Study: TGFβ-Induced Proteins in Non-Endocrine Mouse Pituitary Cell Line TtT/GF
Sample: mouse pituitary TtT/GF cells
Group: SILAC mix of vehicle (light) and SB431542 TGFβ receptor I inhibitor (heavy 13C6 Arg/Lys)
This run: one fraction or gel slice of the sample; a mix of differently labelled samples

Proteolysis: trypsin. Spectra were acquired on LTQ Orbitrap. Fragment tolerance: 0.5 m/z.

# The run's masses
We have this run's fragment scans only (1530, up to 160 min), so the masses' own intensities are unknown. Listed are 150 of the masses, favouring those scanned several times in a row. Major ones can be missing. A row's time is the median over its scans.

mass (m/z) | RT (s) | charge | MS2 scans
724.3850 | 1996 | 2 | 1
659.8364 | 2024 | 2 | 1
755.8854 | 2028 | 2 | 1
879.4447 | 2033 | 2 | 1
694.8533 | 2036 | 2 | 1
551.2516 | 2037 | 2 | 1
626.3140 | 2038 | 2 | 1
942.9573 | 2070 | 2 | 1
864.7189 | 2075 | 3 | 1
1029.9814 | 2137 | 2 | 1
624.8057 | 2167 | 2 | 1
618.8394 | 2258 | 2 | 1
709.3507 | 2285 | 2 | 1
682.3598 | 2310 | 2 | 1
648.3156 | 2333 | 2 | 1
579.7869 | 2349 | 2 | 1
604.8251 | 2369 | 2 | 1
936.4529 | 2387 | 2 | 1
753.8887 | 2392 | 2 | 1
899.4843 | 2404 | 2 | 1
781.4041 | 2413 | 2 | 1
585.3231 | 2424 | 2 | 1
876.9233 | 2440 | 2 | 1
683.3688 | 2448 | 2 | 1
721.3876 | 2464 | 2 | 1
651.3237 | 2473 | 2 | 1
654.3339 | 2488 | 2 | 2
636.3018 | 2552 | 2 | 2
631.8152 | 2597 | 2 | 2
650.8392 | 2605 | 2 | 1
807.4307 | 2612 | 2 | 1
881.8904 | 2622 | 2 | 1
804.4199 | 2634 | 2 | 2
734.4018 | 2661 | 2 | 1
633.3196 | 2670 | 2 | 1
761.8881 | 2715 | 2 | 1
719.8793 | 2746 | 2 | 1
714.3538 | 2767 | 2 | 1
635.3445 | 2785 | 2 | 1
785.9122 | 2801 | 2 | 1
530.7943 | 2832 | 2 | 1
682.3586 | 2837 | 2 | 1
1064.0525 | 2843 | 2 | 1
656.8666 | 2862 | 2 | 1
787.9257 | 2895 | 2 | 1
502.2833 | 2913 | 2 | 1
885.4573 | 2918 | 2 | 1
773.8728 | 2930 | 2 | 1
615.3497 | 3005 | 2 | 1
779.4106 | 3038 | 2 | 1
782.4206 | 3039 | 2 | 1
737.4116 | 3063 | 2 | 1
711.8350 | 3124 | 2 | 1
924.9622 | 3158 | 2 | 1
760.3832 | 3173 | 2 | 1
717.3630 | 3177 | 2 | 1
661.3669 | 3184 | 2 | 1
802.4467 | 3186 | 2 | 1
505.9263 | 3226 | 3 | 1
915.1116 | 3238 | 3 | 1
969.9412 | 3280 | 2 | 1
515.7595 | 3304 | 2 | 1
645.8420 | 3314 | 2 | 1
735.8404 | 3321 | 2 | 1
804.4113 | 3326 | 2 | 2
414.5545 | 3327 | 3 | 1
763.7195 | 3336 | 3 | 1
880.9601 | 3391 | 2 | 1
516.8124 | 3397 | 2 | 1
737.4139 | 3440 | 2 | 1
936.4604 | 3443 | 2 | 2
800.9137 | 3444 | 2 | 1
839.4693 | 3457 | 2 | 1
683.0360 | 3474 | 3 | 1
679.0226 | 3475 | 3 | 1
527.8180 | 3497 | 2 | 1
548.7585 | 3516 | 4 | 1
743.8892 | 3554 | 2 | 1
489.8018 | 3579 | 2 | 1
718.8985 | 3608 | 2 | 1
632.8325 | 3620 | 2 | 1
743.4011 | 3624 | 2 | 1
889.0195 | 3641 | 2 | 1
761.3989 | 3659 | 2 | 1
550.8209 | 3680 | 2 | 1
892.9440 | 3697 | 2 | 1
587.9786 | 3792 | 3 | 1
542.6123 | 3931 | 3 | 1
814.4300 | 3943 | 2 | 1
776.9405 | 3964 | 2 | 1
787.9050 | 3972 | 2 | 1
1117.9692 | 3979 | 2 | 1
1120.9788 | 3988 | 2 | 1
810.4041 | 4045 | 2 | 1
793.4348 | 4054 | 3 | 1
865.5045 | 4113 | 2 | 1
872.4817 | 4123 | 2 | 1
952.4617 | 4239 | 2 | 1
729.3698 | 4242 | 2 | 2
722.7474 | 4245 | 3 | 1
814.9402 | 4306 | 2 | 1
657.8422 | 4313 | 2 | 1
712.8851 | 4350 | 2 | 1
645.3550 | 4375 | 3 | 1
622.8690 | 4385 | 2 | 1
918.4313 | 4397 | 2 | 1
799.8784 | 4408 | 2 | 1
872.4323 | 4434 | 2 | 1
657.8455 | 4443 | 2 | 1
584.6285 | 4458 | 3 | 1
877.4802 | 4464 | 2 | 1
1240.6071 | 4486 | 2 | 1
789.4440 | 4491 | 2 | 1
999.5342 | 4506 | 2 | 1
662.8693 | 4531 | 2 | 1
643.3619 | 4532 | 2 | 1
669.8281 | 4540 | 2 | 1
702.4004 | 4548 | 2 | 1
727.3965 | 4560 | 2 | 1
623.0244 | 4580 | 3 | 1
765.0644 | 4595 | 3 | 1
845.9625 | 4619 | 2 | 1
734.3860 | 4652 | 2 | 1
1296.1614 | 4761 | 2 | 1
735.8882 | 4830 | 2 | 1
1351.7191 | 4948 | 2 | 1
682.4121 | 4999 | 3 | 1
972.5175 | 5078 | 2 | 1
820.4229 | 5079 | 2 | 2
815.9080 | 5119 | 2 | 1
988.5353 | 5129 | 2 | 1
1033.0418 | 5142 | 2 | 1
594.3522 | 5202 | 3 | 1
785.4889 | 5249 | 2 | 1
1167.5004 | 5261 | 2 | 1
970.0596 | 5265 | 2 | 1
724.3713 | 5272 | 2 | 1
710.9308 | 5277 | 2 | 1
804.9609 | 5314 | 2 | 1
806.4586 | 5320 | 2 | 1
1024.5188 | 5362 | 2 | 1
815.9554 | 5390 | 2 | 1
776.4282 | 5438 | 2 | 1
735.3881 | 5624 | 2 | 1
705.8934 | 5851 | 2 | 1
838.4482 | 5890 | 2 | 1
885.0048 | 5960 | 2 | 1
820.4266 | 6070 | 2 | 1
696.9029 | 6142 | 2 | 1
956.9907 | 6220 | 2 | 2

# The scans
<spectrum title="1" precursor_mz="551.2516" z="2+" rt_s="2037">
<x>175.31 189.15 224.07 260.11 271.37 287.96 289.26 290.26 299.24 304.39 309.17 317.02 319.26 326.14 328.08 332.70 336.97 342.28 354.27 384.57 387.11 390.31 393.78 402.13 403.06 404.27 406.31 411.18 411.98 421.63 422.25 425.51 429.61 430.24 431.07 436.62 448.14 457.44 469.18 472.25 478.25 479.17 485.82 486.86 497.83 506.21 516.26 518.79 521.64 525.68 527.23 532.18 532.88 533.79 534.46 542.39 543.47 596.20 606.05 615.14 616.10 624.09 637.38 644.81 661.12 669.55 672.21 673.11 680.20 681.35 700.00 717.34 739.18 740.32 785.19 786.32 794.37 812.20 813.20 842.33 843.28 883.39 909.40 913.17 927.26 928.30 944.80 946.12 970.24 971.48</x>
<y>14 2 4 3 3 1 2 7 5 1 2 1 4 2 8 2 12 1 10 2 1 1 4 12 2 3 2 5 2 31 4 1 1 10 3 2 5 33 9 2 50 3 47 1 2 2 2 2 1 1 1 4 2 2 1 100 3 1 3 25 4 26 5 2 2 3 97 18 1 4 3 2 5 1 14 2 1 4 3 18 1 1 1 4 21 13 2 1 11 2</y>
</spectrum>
Matched peaks:
  175.31 y1
  290.26 y2
  478.25 y4
  615.14 y5
  672.21 y6
  336.97 y6++
  785.19 y7
  842.33 y8
  421.63 y8++
  457.44 y9++
  970.24 y10
  485.82 y10++
  189.15 b2
  260.11 b3
  430.24 b5
  624.09 b7
  681.35 b8
  812.20 b9
  927.26 b10
  469.18 b6-H2O
  402.13 a5
  542.39 parent-H2O++
  431.07 b5 iso1
  479.17 y4 iso1
  616.10 y5 iso1
  673.11 y6 iso1
  786.32 y7 iso1
  843.28 y8 iso1
  928.30 b10 iso1
Likeliest peptide: MGAGLGHGMDR
Estimated confidence: almost certain, 99%
From: Heterogeneous nuclear ribonucleoprotein M (Hnrnpm, Q9D0E1)

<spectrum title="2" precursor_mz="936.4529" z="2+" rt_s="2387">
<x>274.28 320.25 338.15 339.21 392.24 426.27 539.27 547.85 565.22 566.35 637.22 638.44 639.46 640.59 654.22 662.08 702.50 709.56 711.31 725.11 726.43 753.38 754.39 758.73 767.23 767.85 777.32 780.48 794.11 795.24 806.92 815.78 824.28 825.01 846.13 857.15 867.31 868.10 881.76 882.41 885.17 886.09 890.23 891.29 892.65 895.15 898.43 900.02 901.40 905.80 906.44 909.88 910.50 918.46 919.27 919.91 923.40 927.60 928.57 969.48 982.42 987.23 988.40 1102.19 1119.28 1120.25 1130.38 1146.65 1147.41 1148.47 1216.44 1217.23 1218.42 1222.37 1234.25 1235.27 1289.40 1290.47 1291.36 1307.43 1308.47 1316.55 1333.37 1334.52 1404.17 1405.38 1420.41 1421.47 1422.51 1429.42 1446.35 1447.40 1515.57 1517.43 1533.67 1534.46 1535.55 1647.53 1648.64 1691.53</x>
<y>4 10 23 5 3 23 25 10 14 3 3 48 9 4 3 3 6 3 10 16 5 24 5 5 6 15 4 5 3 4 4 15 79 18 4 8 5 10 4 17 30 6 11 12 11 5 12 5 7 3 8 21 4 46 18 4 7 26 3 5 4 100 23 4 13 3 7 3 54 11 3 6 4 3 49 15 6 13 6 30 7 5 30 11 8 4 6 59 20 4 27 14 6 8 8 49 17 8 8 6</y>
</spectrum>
Matched peaks:
  426.27 y4
  539.27 y5
  638.44 y6
  753.38 y7
  890.23 y8
  987.23 y9
  1147.41 y10
  1307.43 y11
  654.22 y11++
  1421.47 y12
  711.31 y12++
  1534.46 y13
  767.85 y13++
  1647.53 y14
  824.28 y14++
  892.65 y15++
  338.15 b3
  565.22 b5
  725.11 b6
  885.17 b7
  982.42 b8
  1119.28 b9
  1234.25 b10
  1333.37 b11
  1446.35 b12
  1533.67 b13
  1691.53 b15
  969.48 y9-H2O
  1130.38 y10-NH3
  1289.40 y11-H2O
  1290.47 y11-NH3
  867.31 b7-H2O
  868.10 b7-NH3
  1102.19 b9-NH3
  1216.44 b10-H2O
  1217.23 b10-NH3
  1429.42 b12-NH3
  1515.57 b13-H2O
  857.15 a7
  927.60 parent-H2O++
  566.35 b5 iso1
  639.46 y6 iso1
  754.39 y7 iso1
  886.09 b7 iso1
  988.40 y9 iso1
  1120.25 b9 iso1
  1148.47 y10 iso1
  1218.42 b10-NH3 iso1
  1235.27 b10 iso1
  1291.36 y11-NH3 iso1
  1308.47 y11 iso1
  1334.52 b11 iso1
  1422.51 y12 iso1
  1447.40 b12 iso1
  1535.55 y13 iso1
  1648.64 y14 iso1
Likeliest peptide: SHLLNC(cam)C(cam)PHDVLSGTR(+6)
Estimated confidence: almost certain, 99%
From: Putative RNA-binding protein Luc7-like 2 (Luc7l2, Q7TNC4)

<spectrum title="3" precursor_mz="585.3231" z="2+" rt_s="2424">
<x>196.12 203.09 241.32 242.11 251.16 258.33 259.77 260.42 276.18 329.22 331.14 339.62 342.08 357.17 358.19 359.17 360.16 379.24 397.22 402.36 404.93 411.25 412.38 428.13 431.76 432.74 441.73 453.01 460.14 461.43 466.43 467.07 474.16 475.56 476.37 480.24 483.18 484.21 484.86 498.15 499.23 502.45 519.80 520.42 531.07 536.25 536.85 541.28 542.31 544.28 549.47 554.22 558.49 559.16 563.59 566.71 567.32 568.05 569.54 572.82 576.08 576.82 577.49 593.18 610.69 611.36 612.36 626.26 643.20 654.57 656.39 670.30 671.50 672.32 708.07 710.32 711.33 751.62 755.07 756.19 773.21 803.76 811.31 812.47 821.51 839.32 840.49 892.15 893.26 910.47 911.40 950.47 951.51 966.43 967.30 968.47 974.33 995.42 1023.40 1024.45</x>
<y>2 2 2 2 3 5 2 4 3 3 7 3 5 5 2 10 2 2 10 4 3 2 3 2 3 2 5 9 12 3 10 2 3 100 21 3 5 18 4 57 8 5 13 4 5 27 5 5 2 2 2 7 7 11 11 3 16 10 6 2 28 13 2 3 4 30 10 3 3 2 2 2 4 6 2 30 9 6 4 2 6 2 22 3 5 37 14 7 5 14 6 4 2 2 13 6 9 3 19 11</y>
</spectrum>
Matched peaks:
  397.22 y3
  498.15 y4
  611.36 y5
  710.32 y6
  839.32 y7
  967.30 y8
  484.21 y8++
  519.80 y9++
  203.09 b2
  331.14 b3
  460.14 b4
  559.16 b5
  672.32 b6
  773.21 b7
  910.47 b8
  1023.40 b9
  480.24 y4-H2O
  593.18 y5-H2O
  950.47 y8-NH3
  475.56 y8-H2O++
  541.28 b5-H2O
  576.08 parent-H2O++
  499.23 y4 iso1
  542.31 b5-H2O iso1
  612.36 y5 iso1
  711.33 y6 iso1
  840.49 y7 iso1
  911.40 b8 iso1
  951.51 y8-NH3 iso1
  968.47 y8 iso1
  1024.45 b9 iso1
Likeliest peptide: MAQEVLTHLK
Estimated confidence: almost certain, 99%
From: Exportin-1 (Xpo1, Q6P5F9)

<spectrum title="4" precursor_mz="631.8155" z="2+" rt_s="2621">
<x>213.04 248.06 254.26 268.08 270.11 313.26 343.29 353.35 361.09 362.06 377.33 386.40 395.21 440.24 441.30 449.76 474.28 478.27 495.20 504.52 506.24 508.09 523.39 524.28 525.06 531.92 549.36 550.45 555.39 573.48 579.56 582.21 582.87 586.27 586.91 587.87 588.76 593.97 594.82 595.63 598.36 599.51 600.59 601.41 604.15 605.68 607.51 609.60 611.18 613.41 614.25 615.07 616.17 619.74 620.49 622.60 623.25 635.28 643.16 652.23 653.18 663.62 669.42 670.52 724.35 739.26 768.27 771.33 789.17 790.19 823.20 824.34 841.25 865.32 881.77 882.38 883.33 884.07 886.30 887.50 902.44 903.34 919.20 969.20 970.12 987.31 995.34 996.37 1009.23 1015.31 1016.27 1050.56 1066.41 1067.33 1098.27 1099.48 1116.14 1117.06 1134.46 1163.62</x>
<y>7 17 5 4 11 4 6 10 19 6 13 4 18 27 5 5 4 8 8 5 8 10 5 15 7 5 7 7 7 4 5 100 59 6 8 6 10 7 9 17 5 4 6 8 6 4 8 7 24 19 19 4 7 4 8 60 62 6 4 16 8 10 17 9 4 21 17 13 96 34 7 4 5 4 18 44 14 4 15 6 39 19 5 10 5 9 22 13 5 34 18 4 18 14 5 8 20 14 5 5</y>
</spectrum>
Matched peaks:
  377.33 y3
  524.28 y4
  652.23 y5
  789.17 y6
  395.21 y6++
  902.44 y7
  1015.31 y8
  508.09 y8++
  248.06 b2
  361.09 b3
  474.28 b4
  611.18 b5
  739.26 b6
  886.30 b7
  987.31 b8
  506.24 y4-H2O
  635.28 y5-NH3
  771.33 y6-H2O
  1099.48 b9-NH3
  622.60 parent-H2O++
  362.06 b3 iso1
  653.18 y5 iso1
  790.19 y6 iso1
  903.34 y7 iso1
  1016.27 y8 iso1
Likeliest peptide: SC(cam)LLHQFTEK
Estimated confidence: almost certain, 99%
From: Ras-related protein Rab-14 (Rab14, Q91V41)

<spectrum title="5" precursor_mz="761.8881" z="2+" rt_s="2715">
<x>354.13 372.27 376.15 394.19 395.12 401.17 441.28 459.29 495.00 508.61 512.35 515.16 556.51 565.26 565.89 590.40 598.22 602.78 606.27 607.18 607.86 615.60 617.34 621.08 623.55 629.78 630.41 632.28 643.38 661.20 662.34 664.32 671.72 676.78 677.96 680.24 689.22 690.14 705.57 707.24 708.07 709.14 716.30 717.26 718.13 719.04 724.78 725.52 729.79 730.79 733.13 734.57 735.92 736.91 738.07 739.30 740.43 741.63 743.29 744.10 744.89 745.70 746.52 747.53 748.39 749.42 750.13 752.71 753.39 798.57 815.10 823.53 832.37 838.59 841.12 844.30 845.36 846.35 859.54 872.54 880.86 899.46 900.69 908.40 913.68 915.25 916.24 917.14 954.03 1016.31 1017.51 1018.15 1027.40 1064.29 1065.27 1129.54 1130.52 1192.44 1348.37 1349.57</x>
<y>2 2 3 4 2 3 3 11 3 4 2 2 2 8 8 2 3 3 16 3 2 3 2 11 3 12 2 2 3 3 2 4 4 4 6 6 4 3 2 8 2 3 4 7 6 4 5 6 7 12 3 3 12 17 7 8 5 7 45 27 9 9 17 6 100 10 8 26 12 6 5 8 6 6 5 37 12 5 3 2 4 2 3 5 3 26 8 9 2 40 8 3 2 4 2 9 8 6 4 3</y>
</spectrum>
Matched peaks:
  459.29 y4
  606.27 y5
  743.29 y6
  844.30 y7
  915.25 y8
  1016.31 y9
  1129.54 y10
  629.78 y11++
  394.19 b3
  917.14 b8
  1064.29 b9
  1192.44 b10
  376.15 b3-H2O
  661.20 b6-H2O
  752.71 parent-H2O++
  607.18 y5 iso1
  744.10 y6 iso1
  845.36 y7 iso1
  916.24 y8 iso1
  1017.51 y9 iso1
  1065.27 b9 iso1
  1130.52 y10 iso1
Likeliest peptide: YTEITATHFQGVR
Estimated confidence: almost certain, 99%
From: Glycogen debranching enzyme (Agl, F8VPN4)

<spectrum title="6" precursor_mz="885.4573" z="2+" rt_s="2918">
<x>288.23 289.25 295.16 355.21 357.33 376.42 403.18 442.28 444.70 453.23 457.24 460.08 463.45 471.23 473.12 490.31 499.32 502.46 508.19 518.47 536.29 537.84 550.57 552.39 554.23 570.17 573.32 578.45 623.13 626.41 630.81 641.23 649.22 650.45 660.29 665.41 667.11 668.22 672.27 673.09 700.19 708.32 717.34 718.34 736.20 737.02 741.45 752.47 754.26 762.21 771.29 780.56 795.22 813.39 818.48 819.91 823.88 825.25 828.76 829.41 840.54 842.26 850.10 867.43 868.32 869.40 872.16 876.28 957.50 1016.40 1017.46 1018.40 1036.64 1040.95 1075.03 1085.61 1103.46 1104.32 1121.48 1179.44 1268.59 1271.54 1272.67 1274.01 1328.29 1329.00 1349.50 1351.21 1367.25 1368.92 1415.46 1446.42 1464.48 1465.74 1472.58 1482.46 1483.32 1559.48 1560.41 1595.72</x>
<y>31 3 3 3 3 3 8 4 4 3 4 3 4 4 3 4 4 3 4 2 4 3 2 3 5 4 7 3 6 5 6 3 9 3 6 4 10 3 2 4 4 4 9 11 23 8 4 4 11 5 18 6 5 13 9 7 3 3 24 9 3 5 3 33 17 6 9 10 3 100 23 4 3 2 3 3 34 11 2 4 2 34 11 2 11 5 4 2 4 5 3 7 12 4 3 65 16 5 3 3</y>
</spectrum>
Matched peaks:
  288.23 y2
  403.18 y3
  573.32 y5
  660.29 y6
  717.34 y7
  818.48 y8
  1016.40 y10
  1103.46 y11
  1271.54 y13
  1328.29 y14
  1415.46 y15
  1472.58 y16
  828.76 y18++
  355.21 b4
  442.28 b5
  499.32 b6
  667.11 b8
  754.26 b9
  1268.59 b15
  1482.46 b17
  1595.72 b18
  771.29 y17-H2O++
  649.22 b8-H2O
  736.20 b9-H2O
  1179.44 b14-H2O
  1349.50 b16-H2O
  1464.48 b17-H2O
  471.23 a6
  876.28 parent-H2O++
  668.22 b8 iso1
  737.02 b9-H2O iso1
  1017.46 y10 iso1
  1104.32 y11 iso1
  1272.67 y13 iso1
  1483.32 b17 iso1
Likeliest peptide: LPSGSGPASPTTGSAVDIR
Estimated confidence: almost certain, 99%
From: AHNAK nucleoprotein (Ahnak, E9Q616)

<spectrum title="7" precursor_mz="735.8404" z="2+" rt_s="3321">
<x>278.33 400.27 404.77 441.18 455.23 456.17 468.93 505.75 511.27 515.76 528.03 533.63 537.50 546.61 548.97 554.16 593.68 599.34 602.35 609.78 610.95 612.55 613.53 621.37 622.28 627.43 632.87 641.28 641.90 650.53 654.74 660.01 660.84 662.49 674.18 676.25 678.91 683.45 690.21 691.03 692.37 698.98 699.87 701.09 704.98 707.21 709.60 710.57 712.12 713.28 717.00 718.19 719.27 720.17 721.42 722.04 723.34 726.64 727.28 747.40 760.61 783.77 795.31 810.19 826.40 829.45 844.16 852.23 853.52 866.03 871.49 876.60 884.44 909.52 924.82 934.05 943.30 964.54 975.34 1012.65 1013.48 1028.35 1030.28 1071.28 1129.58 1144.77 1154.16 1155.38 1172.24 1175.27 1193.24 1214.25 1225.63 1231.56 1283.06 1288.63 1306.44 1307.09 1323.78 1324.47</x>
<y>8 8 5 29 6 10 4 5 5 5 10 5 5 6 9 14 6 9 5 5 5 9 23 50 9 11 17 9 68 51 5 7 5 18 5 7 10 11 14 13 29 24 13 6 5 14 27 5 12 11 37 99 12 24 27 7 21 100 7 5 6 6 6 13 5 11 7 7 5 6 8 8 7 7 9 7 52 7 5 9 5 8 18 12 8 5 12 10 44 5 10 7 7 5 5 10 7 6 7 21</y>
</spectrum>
Matched peaks:
  441.18 y3
  829.45 y6
  943.30 y7
  1071.28 y8
  1172.24 y9
  650.53 y10++
  707.21 y11++
  400.27 b4
  528.03 b5
  844.16 b8
  1030.28 b9
  1193.24 b10
  1324.47 b11
  511.27 b5-NH3
  712.12 b7-NH3
  1175.27 b10-H2O
  1306.44 b11-H2O
  641.90 y10-H2O++ or b6
  726.64 parent-H2O++
Likeliest peptide: GLQTQNSDWYMK
Estimated confidence: almost certain, 99%
From: Ras GTPase-activating-like protein IQGAP1 (Iqgap1, Q9JKF1)

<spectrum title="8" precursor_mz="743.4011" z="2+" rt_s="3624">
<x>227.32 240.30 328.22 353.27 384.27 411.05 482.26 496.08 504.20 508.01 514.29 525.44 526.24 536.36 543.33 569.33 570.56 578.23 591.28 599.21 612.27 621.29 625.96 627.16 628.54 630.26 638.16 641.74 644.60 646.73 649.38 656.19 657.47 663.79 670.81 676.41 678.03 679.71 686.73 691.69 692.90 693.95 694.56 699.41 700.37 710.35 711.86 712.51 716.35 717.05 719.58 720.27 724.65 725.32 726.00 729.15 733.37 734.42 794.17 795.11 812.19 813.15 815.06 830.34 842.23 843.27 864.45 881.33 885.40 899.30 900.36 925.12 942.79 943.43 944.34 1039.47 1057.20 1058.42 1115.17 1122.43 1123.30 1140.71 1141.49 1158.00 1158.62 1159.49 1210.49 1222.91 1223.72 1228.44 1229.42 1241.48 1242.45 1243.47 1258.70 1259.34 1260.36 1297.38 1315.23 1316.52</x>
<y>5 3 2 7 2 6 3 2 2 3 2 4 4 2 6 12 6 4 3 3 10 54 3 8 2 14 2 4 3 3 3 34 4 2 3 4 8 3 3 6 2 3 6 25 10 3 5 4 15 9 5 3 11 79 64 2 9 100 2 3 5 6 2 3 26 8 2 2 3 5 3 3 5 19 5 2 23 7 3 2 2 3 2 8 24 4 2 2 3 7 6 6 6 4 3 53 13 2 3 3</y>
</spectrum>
Matched peaks:
  353.27 y3
  482.26 y4
  569.33 y5
  656.19 y6
  842.23 y7
  943.43 y8
  1057.20 y9
  1158.62 y10
  1259.34 y11
  630.26 y11++
  328.22 b3
  543.33 b5
  830.34 b7
  638.16 y6-H2O
  1039.47 y9-H2O
  1241.48 y11-H2O
  621.29 y11-H2O++
  678.03 y12-H2O++
  526.24 b5-NH3
  627.16 b6-NH3
  899.30 b8-H2O
  1228.44 b11-H2O
  1316.52 b12-NH3
  734.42 parent-H2O++
  843.27 y7 iso1
  944.34 y8 iso1
  1159.49 y10 iso1
  1260.36 y11 iso1
Likeliest peptide: ILTTNTWSSELSK(+6)
Estimated confidence: almost certain, 99%
From: UDP-glucose 6-dehydrogenase (Ugdh, O70475)

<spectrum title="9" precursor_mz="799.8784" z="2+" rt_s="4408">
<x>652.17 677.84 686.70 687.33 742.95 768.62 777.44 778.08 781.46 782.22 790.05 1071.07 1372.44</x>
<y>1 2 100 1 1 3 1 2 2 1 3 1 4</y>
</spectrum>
Matched peaks:
  652.17 y6
  1372.44 y12
  686.70 y12++
  677.84 y12-H2O++
Likeliest peptide: IIPGFMC(cam)QGGDFTR
Estimated confidence: highly likely, 90%
From: Peptidyl-prolyl cis-trans isomerase A (Ppia, P17742)

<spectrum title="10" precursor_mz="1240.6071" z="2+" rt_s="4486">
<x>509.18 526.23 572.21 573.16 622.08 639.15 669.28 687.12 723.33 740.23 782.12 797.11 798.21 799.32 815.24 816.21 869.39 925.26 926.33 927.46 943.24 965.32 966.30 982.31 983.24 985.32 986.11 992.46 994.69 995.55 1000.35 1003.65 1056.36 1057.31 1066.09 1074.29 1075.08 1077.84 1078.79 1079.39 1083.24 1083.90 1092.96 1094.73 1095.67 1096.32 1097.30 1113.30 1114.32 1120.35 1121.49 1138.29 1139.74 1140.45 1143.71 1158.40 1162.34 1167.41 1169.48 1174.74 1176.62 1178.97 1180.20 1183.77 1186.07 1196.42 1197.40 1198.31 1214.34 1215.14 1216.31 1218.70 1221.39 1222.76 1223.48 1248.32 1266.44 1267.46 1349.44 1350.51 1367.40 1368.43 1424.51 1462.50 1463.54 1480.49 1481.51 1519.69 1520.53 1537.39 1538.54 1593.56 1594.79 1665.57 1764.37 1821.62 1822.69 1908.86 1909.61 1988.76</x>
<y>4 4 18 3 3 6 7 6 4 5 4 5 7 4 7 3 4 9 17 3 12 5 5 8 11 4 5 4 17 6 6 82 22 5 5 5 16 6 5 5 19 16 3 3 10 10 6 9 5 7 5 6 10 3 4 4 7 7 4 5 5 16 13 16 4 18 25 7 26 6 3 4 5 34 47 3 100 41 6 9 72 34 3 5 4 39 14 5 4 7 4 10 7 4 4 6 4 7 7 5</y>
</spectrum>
Matched peaks:
  687.12 y5
  815.24 y6
  943.24 y7
  1056.36 y8
  1169.48 y9
  1266.44 y10
  1367.40 y11
  1480.49 y12
  1593.56 y13
  1003.65 y18++
  1083.24 y19++
  1139.74 y20++
  1183.77 y21++
  1000.35 b10
  1113.30 b11
  1214.34 b12
  1424.51 b14
  1665.57 b16
  798.21 y6-NH3
  925.26 y7-H2O
  926.33 y7-NH3
  1349.44 y11-H2O
  1350.51 y11-NH3
  1462.50 y12-H2O
  1988.76 y18-NH3
  982.31 b10-H2O
  983.24 b10-NH3
  1096.32 b11-NH3
  1196.42 b12-H2O
  1197.40 b12-NH3
  1519.69 b15-H2O
  572.21 y4 or b5
  799.32 y6-NH3 iso1
  816.21 y6 iso1
  927.46 y7-NH3 iso1
  1057.31 y8 iso1
  1097.30 b11-NH3 iso1
  1114.32 b11 iso1
  1198.31 b12-NH3 iso1
  1215.14 b12 iso1
  1267.46 y10 iso1
  1368.43 y11 iso1
  1481.51 y12 iso1
Likeliest peptide: NSLC(cam)PSGGNILTPLLQQDC(cam)HQK
Estimated confidence: almost certain, 99%
From: CD81 antigen (Cd81, P35762)

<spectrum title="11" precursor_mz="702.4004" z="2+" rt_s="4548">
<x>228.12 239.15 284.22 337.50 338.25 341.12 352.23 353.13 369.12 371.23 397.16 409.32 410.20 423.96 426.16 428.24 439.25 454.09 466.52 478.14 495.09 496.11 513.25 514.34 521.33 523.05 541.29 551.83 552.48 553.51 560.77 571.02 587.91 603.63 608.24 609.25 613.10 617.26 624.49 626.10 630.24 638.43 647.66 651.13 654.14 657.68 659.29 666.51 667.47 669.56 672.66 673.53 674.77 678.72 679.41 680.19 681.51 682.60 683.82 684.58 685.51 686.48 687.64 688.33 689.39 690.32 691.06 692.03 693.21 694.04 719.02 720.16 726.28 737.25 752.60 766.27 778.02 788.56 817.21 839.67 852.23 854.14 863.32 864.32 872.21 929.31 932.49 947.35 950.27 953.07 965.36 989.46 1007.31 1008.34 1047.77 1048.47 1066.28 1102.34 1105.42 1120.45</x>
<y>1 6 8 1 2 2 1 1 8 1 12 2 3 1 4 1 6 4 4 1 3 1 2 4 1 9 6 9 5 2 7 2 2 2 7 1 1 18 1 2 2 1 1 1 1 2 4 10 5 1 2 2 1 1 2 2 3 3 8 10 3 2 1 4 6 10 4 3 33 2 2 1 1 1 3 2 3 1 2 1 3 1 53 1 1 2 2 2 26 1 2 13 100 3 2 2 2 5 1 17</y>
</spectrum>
Matched peaks:
  439.25 y3
  766.27 y6
  863.32 y7
  950.27 y8
  1007.31 y9
  1120.45 y10
  560.77 y10++
  617.26 y11++
  284.22 b3
  397.16 b4
  454.09 b5
  541.29 b6
  852.23 b9
  965.36 b10
  989.46 y9-H2O
  1102.34 y10-H2O
  523.05 b6-H2O
  369.12 a4
  426.16 a5
  693.21 parent-H2O++
  864.32 y7 iso1
  1008.34 y9 iso1
Likeliest peptide: VALIGSPVDLTYR
Estimated confidence: almost certain, 99%
From: NADH-ubiquinone oxidoreductase 75 kDa subunit, mitochondrial (Ndufs1, Q91VD9)

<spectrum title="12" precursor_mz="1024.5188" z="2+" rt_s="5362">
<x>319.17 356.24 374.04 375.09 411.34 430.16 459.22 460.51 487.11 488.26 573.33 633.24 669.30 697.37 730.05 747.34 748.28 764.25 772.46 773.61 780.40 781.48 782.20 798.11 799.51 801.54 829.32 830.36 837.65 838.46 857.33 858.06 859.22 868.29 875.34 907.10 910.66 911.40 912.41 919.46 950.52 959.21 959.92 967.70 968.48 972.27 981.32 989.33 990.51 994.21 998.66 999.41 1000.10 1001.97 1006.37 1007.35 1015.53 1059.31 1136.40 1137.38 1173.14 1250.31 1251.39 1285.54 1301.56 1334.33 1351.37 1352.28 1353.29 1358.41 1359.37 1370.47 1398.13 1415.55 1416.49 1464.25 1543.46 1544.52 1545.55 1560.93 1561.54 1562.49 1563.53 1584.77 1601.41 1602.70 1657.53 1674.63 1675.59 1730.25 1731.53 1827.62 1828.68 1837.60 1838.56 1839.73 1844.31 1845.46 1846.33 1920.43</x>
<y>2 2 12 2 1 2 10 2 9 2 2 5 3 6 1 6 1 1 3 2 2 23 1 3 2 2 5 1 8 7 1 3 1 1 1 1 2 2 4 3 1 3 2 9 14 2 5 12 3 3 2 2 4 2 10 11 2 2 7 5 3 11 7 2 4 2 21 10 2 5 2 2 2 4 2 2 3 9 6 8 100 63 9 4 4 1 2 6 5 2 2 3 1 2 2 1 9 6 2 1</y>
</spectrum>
Matched peaks:
  633.24 y5
  747.34 y6
  989.33 y8
  1136.40 y9
  1250.31 y10
  1351.37 y11
  1561.54 y13
  781.48 y13++
  1674.63 y14
  1837.60 y15
  919.46 y15++
  967.70 y16++
  374.04 b3
  487.11 b4
  697.37 b6
  912.41 b8
  1301.56 b11
  1415.55 b12
  1544.52 y13-NH3
  780.40 b7-H2O
  1584.77 b13-NH3
  1827.62 b15-NH3
  459.22 a4
  669.30 a6
  375.09 b3 iso1
  488.26 b4 iso1
  748.28 y6 iso1
  990.51 y8 iso1
  1137.38 y9 iso1
  1251.39 y10 iso1
  1352.28 y11 iso1
  1416.49 b12 iso1
  1545.55 y13-NH3 iso1
  1562.49 y13 iso1
  1675.59 y14 iso1
  1828.68 b15-NH3 iso1
  1838.56 y15 iso1
Likeliest peptide: IPYLPITNFNQNWQDGK
Estimated confidence: almost certain, 99%
From: Filamin-B (Flnb, Q80X90)

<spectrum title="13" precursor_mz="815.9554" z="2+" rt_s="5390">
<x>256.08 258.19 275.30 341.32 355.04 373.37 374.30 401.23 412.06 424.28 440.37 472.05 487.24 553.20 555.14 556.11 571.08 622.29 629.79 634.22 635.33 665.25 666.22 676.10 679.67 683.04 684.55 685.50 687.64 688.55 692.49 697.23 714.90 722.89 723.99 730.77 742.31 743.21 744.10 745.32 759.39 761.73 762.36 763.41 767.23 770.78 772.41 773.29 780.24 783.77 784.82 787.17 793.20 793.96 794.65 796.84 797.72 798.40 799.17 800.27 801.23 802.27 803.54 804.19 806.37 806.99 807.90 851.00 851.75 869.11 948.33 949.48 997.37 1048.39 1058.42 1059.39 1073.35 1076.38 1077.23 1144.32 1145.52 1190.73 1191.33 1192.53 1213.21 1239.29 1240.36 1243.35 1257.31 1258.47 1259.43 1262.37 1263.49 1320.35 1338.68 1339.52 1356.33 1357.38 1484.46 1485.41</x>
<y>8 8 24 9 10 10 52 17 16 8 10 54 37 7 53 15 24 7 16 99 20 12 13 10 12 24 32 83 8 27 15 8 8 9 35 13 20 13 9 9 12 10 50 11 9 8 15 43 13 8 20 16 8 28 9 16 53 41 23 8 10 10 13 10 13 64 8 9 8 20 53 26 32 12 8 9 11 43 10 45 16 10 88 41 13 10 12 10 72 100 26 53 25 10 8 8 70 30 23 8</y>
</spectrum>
Matched peaks:
  374.30 y3
  487.24 y4
  634.22 y5
  762.36 y6
  948.33 y7
  1076.38 y8
  1191.33 y9
  1262.37 y10
  723.99 y12++
  759.39 y13++
  256.08 b3
  555.14 b6
  683.04 b7
  869.11 b8
  997.37 b9
  1144.32 b10
  1257.31 b11
  1356.33 b12
  1484.46 b13
  1058.42 y8-H2O
  1059.39 y8-NH3
  665.25 b7-H2O
  666.22 b7-NH3
  1240.36 b11-NH3
  1338.68 b12-H2O
  412.06 a5
  806.99 parent-H2O++
  556.11 b6 iso1
  635.33 y5 iso1
  763.41 y6 iso1
  949.48 y7 iso1
  1077.23 y8 iso1
  1192.53 y9 iso1
  1263.49 y10 iso1
  1357.38 b12 iso1
  1485.41 b13 iso1
Likeliest peptide: LAALADQWQFLVQK
Estimated confidence: almost certain, 99%
From: Spectrin alpha chain, non-erythrocytic 1 (Sptan1, P16546)

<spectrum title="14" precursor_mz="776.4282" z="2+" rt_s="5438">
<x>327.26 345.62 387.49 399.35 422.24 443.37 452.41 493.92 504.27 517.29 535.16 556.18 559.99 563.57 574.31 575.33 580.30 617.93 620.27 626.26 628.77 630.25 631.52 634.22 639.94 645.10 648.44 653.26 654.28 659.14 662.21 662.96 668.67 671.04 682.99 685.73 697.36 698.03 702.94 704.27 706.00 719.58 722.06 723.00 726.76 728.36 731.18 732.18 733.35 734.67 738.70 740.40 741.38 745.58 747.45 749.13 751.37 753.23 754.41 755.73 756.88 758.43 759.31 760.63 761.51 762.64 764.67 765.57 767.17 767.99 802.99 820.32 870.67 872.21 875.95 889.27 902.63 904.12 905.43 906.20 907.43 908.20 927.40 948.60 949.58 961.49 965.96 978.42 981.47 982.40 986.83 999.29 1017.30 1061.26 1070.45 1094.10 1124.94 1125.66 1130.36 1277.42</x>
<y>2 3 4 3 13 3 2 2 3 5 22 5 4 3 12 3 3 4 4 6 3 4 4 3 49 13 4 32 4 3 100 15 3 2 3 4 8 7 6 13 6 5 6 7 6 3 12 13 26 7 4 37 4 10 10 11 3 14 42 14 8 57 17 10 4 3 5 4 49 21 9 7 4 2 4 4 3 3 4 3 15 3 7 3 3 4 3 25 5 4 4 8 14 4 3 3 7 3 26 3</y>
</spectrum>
Matched peaks:
  422.24 y3
  535.16 y4
  648.44 y5
  749.13 y6
  820.32 y7
  907.43 y8
  978.42 y9
  662.21 y12++
  574.31 b5
  645.10 b6
  732.18 b7
  802.99 b8
  1017.30 b10
  1130.36 b11
  1277.42 b12
  630.25 y5-H2O
  731.18 y6-H2O
  889.27 y8-H2O
  653.26 y12-H2O++
  556.18 b5-H2O
  999.29 b10-H2O
  704.27 a7
  767.17 parent-H2O++
  575.33 b5 iso1
Likeliest peptide: LDPTFASATLLFQK
Estimated confidence: almost certain, 99%
From: Xanthine dehydrogenase/oxidase (Xdh, Q00519)

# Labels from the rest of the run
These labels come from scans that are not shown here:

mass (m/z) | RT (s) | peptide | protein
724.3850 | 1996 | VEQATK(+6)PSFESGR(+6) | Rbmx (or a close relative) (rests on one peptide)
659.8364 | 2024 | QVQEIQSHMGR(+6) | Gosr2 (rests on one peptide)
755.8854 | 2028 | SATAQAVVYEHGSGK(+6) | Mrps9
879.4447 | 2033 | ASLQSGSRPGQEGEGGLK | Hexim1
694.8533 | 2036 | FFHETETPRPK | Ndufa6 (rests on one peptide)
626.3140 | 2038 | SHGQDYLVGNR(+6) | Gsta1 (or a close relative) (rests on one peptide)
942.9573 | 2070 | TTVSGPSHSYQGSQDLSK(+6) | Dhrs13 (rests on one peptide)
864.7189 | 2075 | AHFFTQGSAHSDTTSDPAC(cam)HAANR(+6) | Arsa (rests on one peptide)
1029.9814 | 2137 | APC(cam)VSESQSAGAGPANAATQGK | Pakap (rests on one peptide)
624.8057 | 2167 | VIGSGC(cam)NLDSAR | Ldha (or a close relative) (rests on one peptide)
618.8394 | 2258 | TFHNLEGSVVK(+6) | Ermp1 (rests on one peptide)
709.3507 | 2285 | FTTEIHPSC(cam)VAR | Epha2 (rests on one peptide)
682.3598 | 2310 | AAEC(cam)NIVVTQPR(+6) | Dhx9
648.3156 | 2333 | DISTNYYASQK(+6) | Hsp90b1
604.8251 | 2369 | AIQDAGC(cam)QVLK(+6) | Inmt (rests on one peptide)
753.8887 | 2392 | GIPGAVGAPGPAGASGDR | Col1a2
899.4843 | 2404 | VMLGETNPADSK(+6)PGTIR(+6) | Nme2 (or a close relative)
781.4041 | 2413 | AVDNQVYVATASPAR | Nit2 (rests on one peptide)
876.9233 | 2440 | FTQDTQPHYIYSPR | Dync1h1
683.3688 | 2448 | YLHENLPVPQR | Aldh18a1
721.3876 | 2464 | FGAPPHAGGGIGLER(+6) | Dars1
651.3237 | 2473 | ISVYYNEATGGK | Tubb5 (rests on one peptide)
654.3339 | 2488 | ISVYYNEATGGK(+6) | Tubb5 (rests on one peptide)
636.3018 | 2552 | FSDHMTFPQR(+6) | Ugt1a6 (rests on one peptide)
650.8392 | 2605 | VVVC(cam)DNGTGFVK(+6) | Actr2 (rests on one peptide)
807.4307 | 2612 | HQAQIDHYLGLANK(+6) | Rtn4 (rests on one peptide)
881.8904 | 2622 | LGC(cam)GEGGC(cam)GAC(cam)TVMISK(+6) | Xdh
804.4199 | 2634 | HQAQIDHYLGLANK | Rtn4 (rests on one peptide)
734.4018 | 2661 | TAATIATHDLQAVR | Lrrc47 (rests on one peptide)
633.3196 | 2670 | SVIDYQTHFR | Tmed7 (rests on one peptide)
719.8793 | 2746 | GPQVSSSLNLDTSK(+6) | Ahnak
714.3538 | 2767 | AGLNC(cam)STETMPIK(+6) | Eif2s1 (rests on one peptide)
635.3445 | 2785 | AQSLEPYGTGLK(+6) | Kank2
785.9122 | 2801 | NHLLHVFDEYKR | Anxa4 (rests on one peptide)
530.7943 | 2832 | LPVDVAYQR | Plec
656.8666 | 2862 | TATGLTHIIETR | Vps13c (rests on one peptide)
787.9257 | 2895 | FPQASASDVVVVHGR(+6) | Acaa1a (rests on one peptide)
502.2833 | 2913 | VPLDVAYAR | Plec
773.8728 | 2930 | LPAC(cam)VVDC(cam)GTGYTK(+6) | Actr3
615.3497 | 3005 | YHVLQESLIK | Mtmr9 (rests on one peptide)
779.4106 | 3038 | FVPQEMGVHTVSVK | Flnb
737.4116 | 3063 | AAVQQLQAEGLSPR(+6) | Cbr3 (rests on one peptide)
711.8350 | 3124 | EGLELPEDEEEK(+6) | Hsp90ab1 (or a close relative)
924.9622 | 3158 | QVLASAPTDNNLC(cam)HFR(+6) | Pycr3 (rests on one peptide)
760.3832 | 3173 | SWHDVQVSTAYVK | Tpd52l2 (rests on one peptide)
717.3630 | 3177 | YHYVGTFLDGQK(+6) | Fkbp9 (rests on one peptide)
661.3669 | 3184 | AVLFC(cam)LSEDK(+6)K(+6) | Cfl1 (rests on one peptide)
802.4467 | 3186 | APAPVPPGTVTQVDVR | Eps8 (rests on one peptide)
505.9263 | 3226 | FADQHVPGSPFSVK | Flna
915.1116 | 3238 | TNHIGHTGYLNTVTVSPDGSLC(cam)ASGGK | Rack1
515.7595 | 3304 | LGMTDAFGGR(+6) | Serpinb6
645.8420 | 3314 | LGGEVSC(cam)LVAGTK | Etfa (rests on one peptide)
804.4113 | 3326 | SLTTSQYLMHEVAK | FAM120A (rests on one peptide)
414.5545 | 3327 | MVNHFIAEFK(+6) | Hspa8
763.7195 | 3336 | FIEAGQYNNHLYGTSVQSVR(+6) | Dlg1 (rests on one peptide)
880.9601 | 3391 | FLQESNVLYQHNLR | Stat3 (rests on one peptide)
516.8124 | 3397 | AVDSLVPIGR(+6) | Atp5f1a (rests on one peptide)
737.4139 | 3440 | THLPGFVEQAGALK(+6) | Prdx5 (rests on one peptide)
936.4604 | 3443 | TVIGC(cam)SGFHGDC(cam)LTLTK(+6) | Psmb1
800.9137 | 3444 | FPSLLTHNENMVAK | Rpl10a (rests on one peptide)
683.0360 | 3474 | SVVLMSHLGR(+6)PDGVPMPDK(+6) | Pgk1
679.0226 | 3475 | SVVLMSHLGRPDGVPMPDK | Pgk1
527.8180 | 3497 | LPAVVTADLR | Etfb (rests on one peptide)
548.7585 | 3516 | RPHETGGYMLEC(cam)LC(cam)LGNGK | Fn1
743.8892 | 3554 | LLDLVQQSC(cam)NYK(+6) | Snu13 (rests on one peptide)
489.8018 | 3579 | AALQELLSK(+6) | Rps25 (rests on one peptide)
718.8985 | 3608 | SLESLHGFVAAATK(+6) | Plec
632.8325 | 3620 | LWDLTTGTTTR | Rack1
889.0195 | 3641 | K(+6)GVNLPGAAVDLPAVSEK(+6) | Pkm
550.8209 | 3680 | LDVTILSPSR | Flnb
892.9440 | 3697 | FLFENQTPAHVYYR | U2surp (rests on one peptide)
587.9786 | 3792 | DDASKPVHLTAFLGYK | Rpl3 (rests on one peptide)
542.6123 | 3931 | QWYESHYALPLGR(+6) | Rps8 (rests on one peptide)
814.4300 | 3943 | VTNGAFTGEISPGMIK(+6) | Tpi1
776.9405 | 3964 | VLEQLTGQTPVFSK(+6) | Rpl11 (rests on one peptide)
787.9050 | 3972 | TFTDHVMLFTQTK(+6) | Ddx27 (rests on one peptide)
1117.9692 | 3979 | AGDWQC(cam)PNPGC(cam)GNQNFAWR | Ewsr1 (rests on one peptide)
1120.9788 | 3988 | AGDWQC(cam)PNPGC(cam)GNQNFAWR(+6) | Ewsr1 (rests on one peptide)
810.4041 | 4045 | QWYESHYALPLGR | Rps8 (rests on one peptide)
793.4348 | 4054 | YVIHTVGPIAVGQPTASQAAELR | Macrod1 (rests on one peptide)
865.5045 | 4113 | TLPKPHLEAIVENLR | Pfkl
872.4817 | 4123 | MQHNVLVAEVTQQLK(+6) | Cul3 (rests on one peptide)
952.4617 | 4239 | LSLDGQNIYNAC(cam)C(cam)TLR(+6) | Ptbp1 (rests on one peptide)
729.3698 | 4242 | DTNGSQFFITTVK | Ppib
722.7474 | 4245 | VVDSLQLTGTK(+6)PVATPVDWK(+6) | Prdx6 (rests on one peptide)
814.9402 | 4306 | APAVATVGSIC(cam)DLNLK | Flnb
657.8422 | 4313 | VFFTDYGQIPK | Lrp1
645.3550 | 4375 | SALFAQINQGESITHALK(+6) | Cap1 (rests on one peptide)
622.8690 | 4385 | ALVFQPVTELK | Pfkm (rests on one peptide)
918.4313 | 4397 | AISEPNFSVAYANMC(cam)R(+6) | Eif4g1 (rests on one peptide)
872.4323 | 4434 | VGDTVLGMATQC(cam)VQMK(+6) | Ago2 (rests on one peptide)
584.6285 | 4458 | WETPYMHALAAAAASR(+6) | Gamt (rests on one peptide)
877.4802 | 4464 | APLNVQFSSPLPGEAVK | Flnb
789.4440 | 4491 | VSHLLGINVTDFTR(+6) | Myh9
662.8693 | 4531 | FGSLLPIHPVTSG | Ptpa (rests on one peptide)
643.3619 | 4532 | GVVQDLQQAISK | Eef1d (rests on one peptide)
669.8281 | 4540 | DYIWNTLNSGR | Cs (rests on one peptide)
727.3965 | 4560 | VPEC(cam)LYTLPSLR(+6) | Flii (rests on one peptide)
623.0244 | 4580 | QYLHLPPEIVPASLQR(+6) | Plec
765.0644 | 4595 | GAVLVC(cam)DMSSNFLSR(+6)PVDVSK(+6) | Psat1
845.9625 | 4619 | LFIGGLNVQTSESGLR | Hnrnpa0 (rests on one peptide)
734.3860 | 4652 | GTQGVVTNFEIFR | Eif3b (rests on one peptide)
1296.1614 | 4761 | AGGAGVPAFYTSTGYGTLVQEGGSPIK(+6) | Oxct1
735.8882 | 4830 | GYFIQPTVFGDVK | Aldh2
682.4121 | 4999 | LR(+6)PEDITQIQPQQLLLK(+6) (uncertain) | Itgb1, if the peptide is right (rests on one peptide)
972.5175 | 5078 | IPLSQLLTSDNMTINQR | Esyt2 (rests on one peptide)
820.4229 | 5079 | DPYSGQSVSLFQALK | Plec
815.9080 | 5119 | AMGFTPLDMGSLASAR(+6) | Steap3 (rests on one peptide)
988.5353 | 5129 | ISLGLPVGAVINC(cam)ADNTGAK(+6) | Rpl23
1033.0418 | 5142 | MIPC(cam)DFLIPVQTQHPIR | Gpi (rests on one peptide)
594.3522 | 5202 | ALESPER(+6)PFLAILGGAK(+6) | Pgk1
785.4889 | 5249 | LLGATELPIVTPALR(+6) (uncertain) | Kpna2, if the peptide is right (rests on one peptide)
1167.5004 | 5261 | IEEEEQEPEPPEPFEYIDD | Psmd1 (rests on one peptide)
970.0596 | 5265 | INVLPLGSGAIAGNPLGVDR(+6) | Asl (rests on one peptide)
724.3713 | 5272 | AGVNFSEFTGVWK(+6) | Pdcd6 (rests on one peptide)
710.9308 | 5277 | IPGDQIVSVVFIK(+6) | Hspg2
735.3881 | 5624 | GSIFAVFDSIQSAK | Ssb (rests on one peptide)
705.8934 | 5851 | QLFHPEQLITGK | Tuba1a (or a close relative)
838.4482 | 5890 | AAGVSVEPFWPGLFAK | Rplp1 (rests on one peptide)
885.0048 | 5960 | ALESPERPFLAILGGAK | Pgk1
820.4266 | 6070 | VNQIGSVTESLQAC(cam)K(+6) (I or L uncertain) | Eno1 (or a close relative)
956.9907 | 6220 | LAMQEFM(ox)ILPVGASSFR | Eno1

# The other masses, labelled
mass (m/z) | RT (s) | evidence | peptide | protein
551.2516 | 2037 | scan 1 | MGAGLGHGMDR | Hnrnpm
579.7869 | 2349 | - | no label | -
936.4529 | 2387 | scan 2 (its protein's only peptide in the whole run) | SHLLNC(cam)C(cam)PHDVLSGTR(+6) | Luc7l2 (rests on one peptide)
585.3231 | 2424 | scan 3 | MAQEVLTHLK | Xpo1
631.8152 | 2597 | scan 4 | SC(cam)LLHQFTEK | Rab14
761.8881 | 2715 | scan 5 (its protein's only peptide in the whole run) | YTEITATHFQGVR | Agl (rests on one peptide)
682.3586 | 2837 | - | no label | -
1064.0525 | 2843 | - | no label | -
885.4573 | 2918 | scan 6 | LPSGSGPASPTTGSAVDIR | Ahnak
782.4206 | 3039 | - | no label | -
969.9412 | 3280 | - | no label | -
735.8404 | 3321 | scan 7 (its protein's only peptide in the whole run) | GLQTQNSDWYMK | Iqgap1 (rests on one peptide)
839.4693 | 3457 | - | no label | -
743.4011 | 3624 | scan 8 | ILTTNTWSSELSK(+6) | Ugdh
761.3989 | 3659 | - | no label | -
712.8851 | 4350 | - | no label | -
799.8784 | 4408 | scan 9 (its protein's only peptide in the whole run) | IIPGFMC(cam)QGGDFTR | Ppia (rests on one peptide)
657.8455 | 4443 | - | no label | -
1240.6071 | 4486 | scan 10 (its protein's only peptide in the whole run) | NSLC(cam)PSGGNILTPLLQQDC(cam)HQK | Cd81 (rests on one peptide)
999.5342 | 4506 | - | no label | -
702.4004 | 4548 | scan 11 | VALIGSPVDLTYR | Ndufs1
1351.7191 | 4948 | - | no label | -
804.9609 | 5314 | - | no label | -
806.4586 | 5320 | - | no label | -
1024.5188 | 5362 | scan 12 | IPYLPITNFNQNWQDGK | Flnb
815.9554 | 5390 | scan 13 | LAALADQWQFLVQK | Sptan1
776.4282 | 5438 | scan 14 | LDPTFASATLLFQK | Xdh
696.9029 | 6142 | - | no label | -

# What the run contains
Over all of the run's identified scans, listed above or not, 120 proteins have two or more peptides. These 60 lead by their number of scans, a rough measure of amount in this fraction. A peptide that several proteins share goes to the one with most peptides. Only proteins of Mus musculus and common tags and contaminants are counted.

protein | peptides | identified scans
Galectin-1 (Lgals1, P16045) | 3 | 127
Tubulin alpha-1A chain (Tuba1a, P68369) (or a close relative) | 4 | 45
Heat shock cognate 71 kDa protein (Hspa8, P63017) | 5 | 33
Heat shock protein HSP 90-beta (Hsp90ab1, P11499) | 3 | 31
Filamin-A (Flna, Q8BTM8) | 12 | 26
Plectin (Plec, Q9QXS1) | 16 | 24
Glyceraldehyde-3-phosphate dehydrogenase (Gapdh, P16858) | 2 | 24
Collagen alpha-1(I) chain (Col1a1, P11087) | 12 | 19
Collagen alpha-2(I) chain (Col1a2, Q01149) | 13 | 18
Talin-1 (Tln1, P26039) | 10 | 14
Filamin-B (Flnb, Q80X90) | 8 | 14
Fibronectin (Fn1, P11276) | 8 | 14
Phosphoglycerate kinase 1 (Pgk1, P09411) | 5 | 14
Actin, cytoplasmic 2 (Actg1, P63260) (or a close relative) | 3 | 14
Myosin-9 (Myh9, Q8VDD5) | 7 | 12
Prolow-density lipoprotein receptor-related protein 1 (Lrp1, Q91ZX7) | 6 | 10
Alpha-enolase (Eno1, P17182) | 2 | 9
Proteasome subunit beta type-1 (Psmb1, O09061) | 3 | 7
Spectrin alpha chain, non-erythrocytic 1 (Sptan1, P16546) | 4 | 6
Stress-70 protein, mitochondrial (Hspa9, P38647) | 3 | 6
Very long-chain specific acyl-CoA dehydrogenase, mitochondrial (Acadvl, P50544) | 3 | 6
Thioredoxin reductase 1, cytoplasmic (Txnrd1, Q9JMH6) | 3 | 6
Small ribosomal subunit protein RACK1 (Rack1, P68040) | 2 | 6
Prolyl endopeptidase (Prep, Q9QUR6) | 4 | 5
Elongation factor 2 (Eef2, P58252) | 4 | 5
ATP synthase F(1) complex catalytic subunit beta, mitochondrial (Atp5f1b, P56480) | 4 | 5
Cytoplasmic dynein 1 heavy chain 1 (Dync1h1, Q9JHU4) | 3 | 5
ATP-dependent RNA helicase A (Dhx9, O70133) | 3 | 5
Moesin (Msn, P26041) | 3 | 5
AHNAK nucleoprotein (Ahnak, E9Q616) | 3 | 5
ATP synthase peripheral stalk subunit d, mitochondrial (Atp5pd, Q9DCX2) | 2 | 5
Pyruvate kinase PKM (Pkm, P52480) | 2 | 5
Large ribosomal subunit protein uL14 (Rpl23, P62830) | 2 | 5
Aspartate--tRNA ligase, cytoplasmic (Dars1, Q922B2) | 4 | 4
Tubulin beta-4B chain (Tubb4b, P68372) | 3 | 4
Elongation factor 1-alpha 1 (Eef1a1, P10126) | 3 | 4
ATP-dependent 6-phosphofructokinase, liver type (Pfkl, P12382) | 3 | 4
Clathrin heavy chain 1 (Cltc, Q68FD5) | 3 | 4
Calponin-2 (Cnn2, Q08093) | 3 | 4
Protein disulfide-isomerase A3 (Pdia3, P27773) | 2 | 4
T-complex protein 1 subunit beta (Cct2, P80314) | 2 | 4
Ornithine aminotransferase, mitochondrial (Oat, P29758) | 2 | 4
Filamin-C (Flnc, Q8VHX6) | 2 | 4
Fatty acid synthase (Fasn, P19096) | 2 | 4
Alpha-mannosidase 2 (Man2a1, P27046) | 2 | 4
Succinate dehydrogenase [ubiquinone] flavoprotein subunit, mitochondrial (Sdha, Q8K2B3) | 2 | 4
Staphylococcal nuclease domain-containing protein 1 (Snd1, Q78PY7) | 2 | 4
Asparagine synthetase [glutamine-hydrolyzing] (Asns, Q61024) | 2 | 4
Lipoma-preferred partner homolog (Lpp, Q8BFW7) | 2 | 4
Ras-related protein Rab-14 (Rab14, Q91V41) | 2 | 4
Nucleoside diphosphate kinase B (Nme2, Q01768) (or a close relative) | 2 | 4
Cytochrome b-c1 complex subunit 2, mitochondrial (Uqcrc2, Q9DB77) | 2 | 4
SEC24 homolog D, COPII coat complex component (Sec24d, Q6NXL1) | 2 | 4
T-complex protein 1 subunit gamma (Cct3, P80318) | 3 | 3
Mitochondrial 10-formyltetrahydrofolate dehydrogenase (Aldh1l2, Q8K009) | 3 | 3
Vinculin (Vcl, Q64727) | 3 | 3
Collagen alpha-1(III) chain (Col3a1, P08121) | 3 | 3
Amino acid transporter heavy chain SLC3A2 (Slc3a2, P10852) | 2 | 3
Cold shock domain-containing protein E1 (Csde1, Q91W50) | 2 | 3
26S proteasome regulatory subunit 10B (Psmc6, P62334) | 2 | 3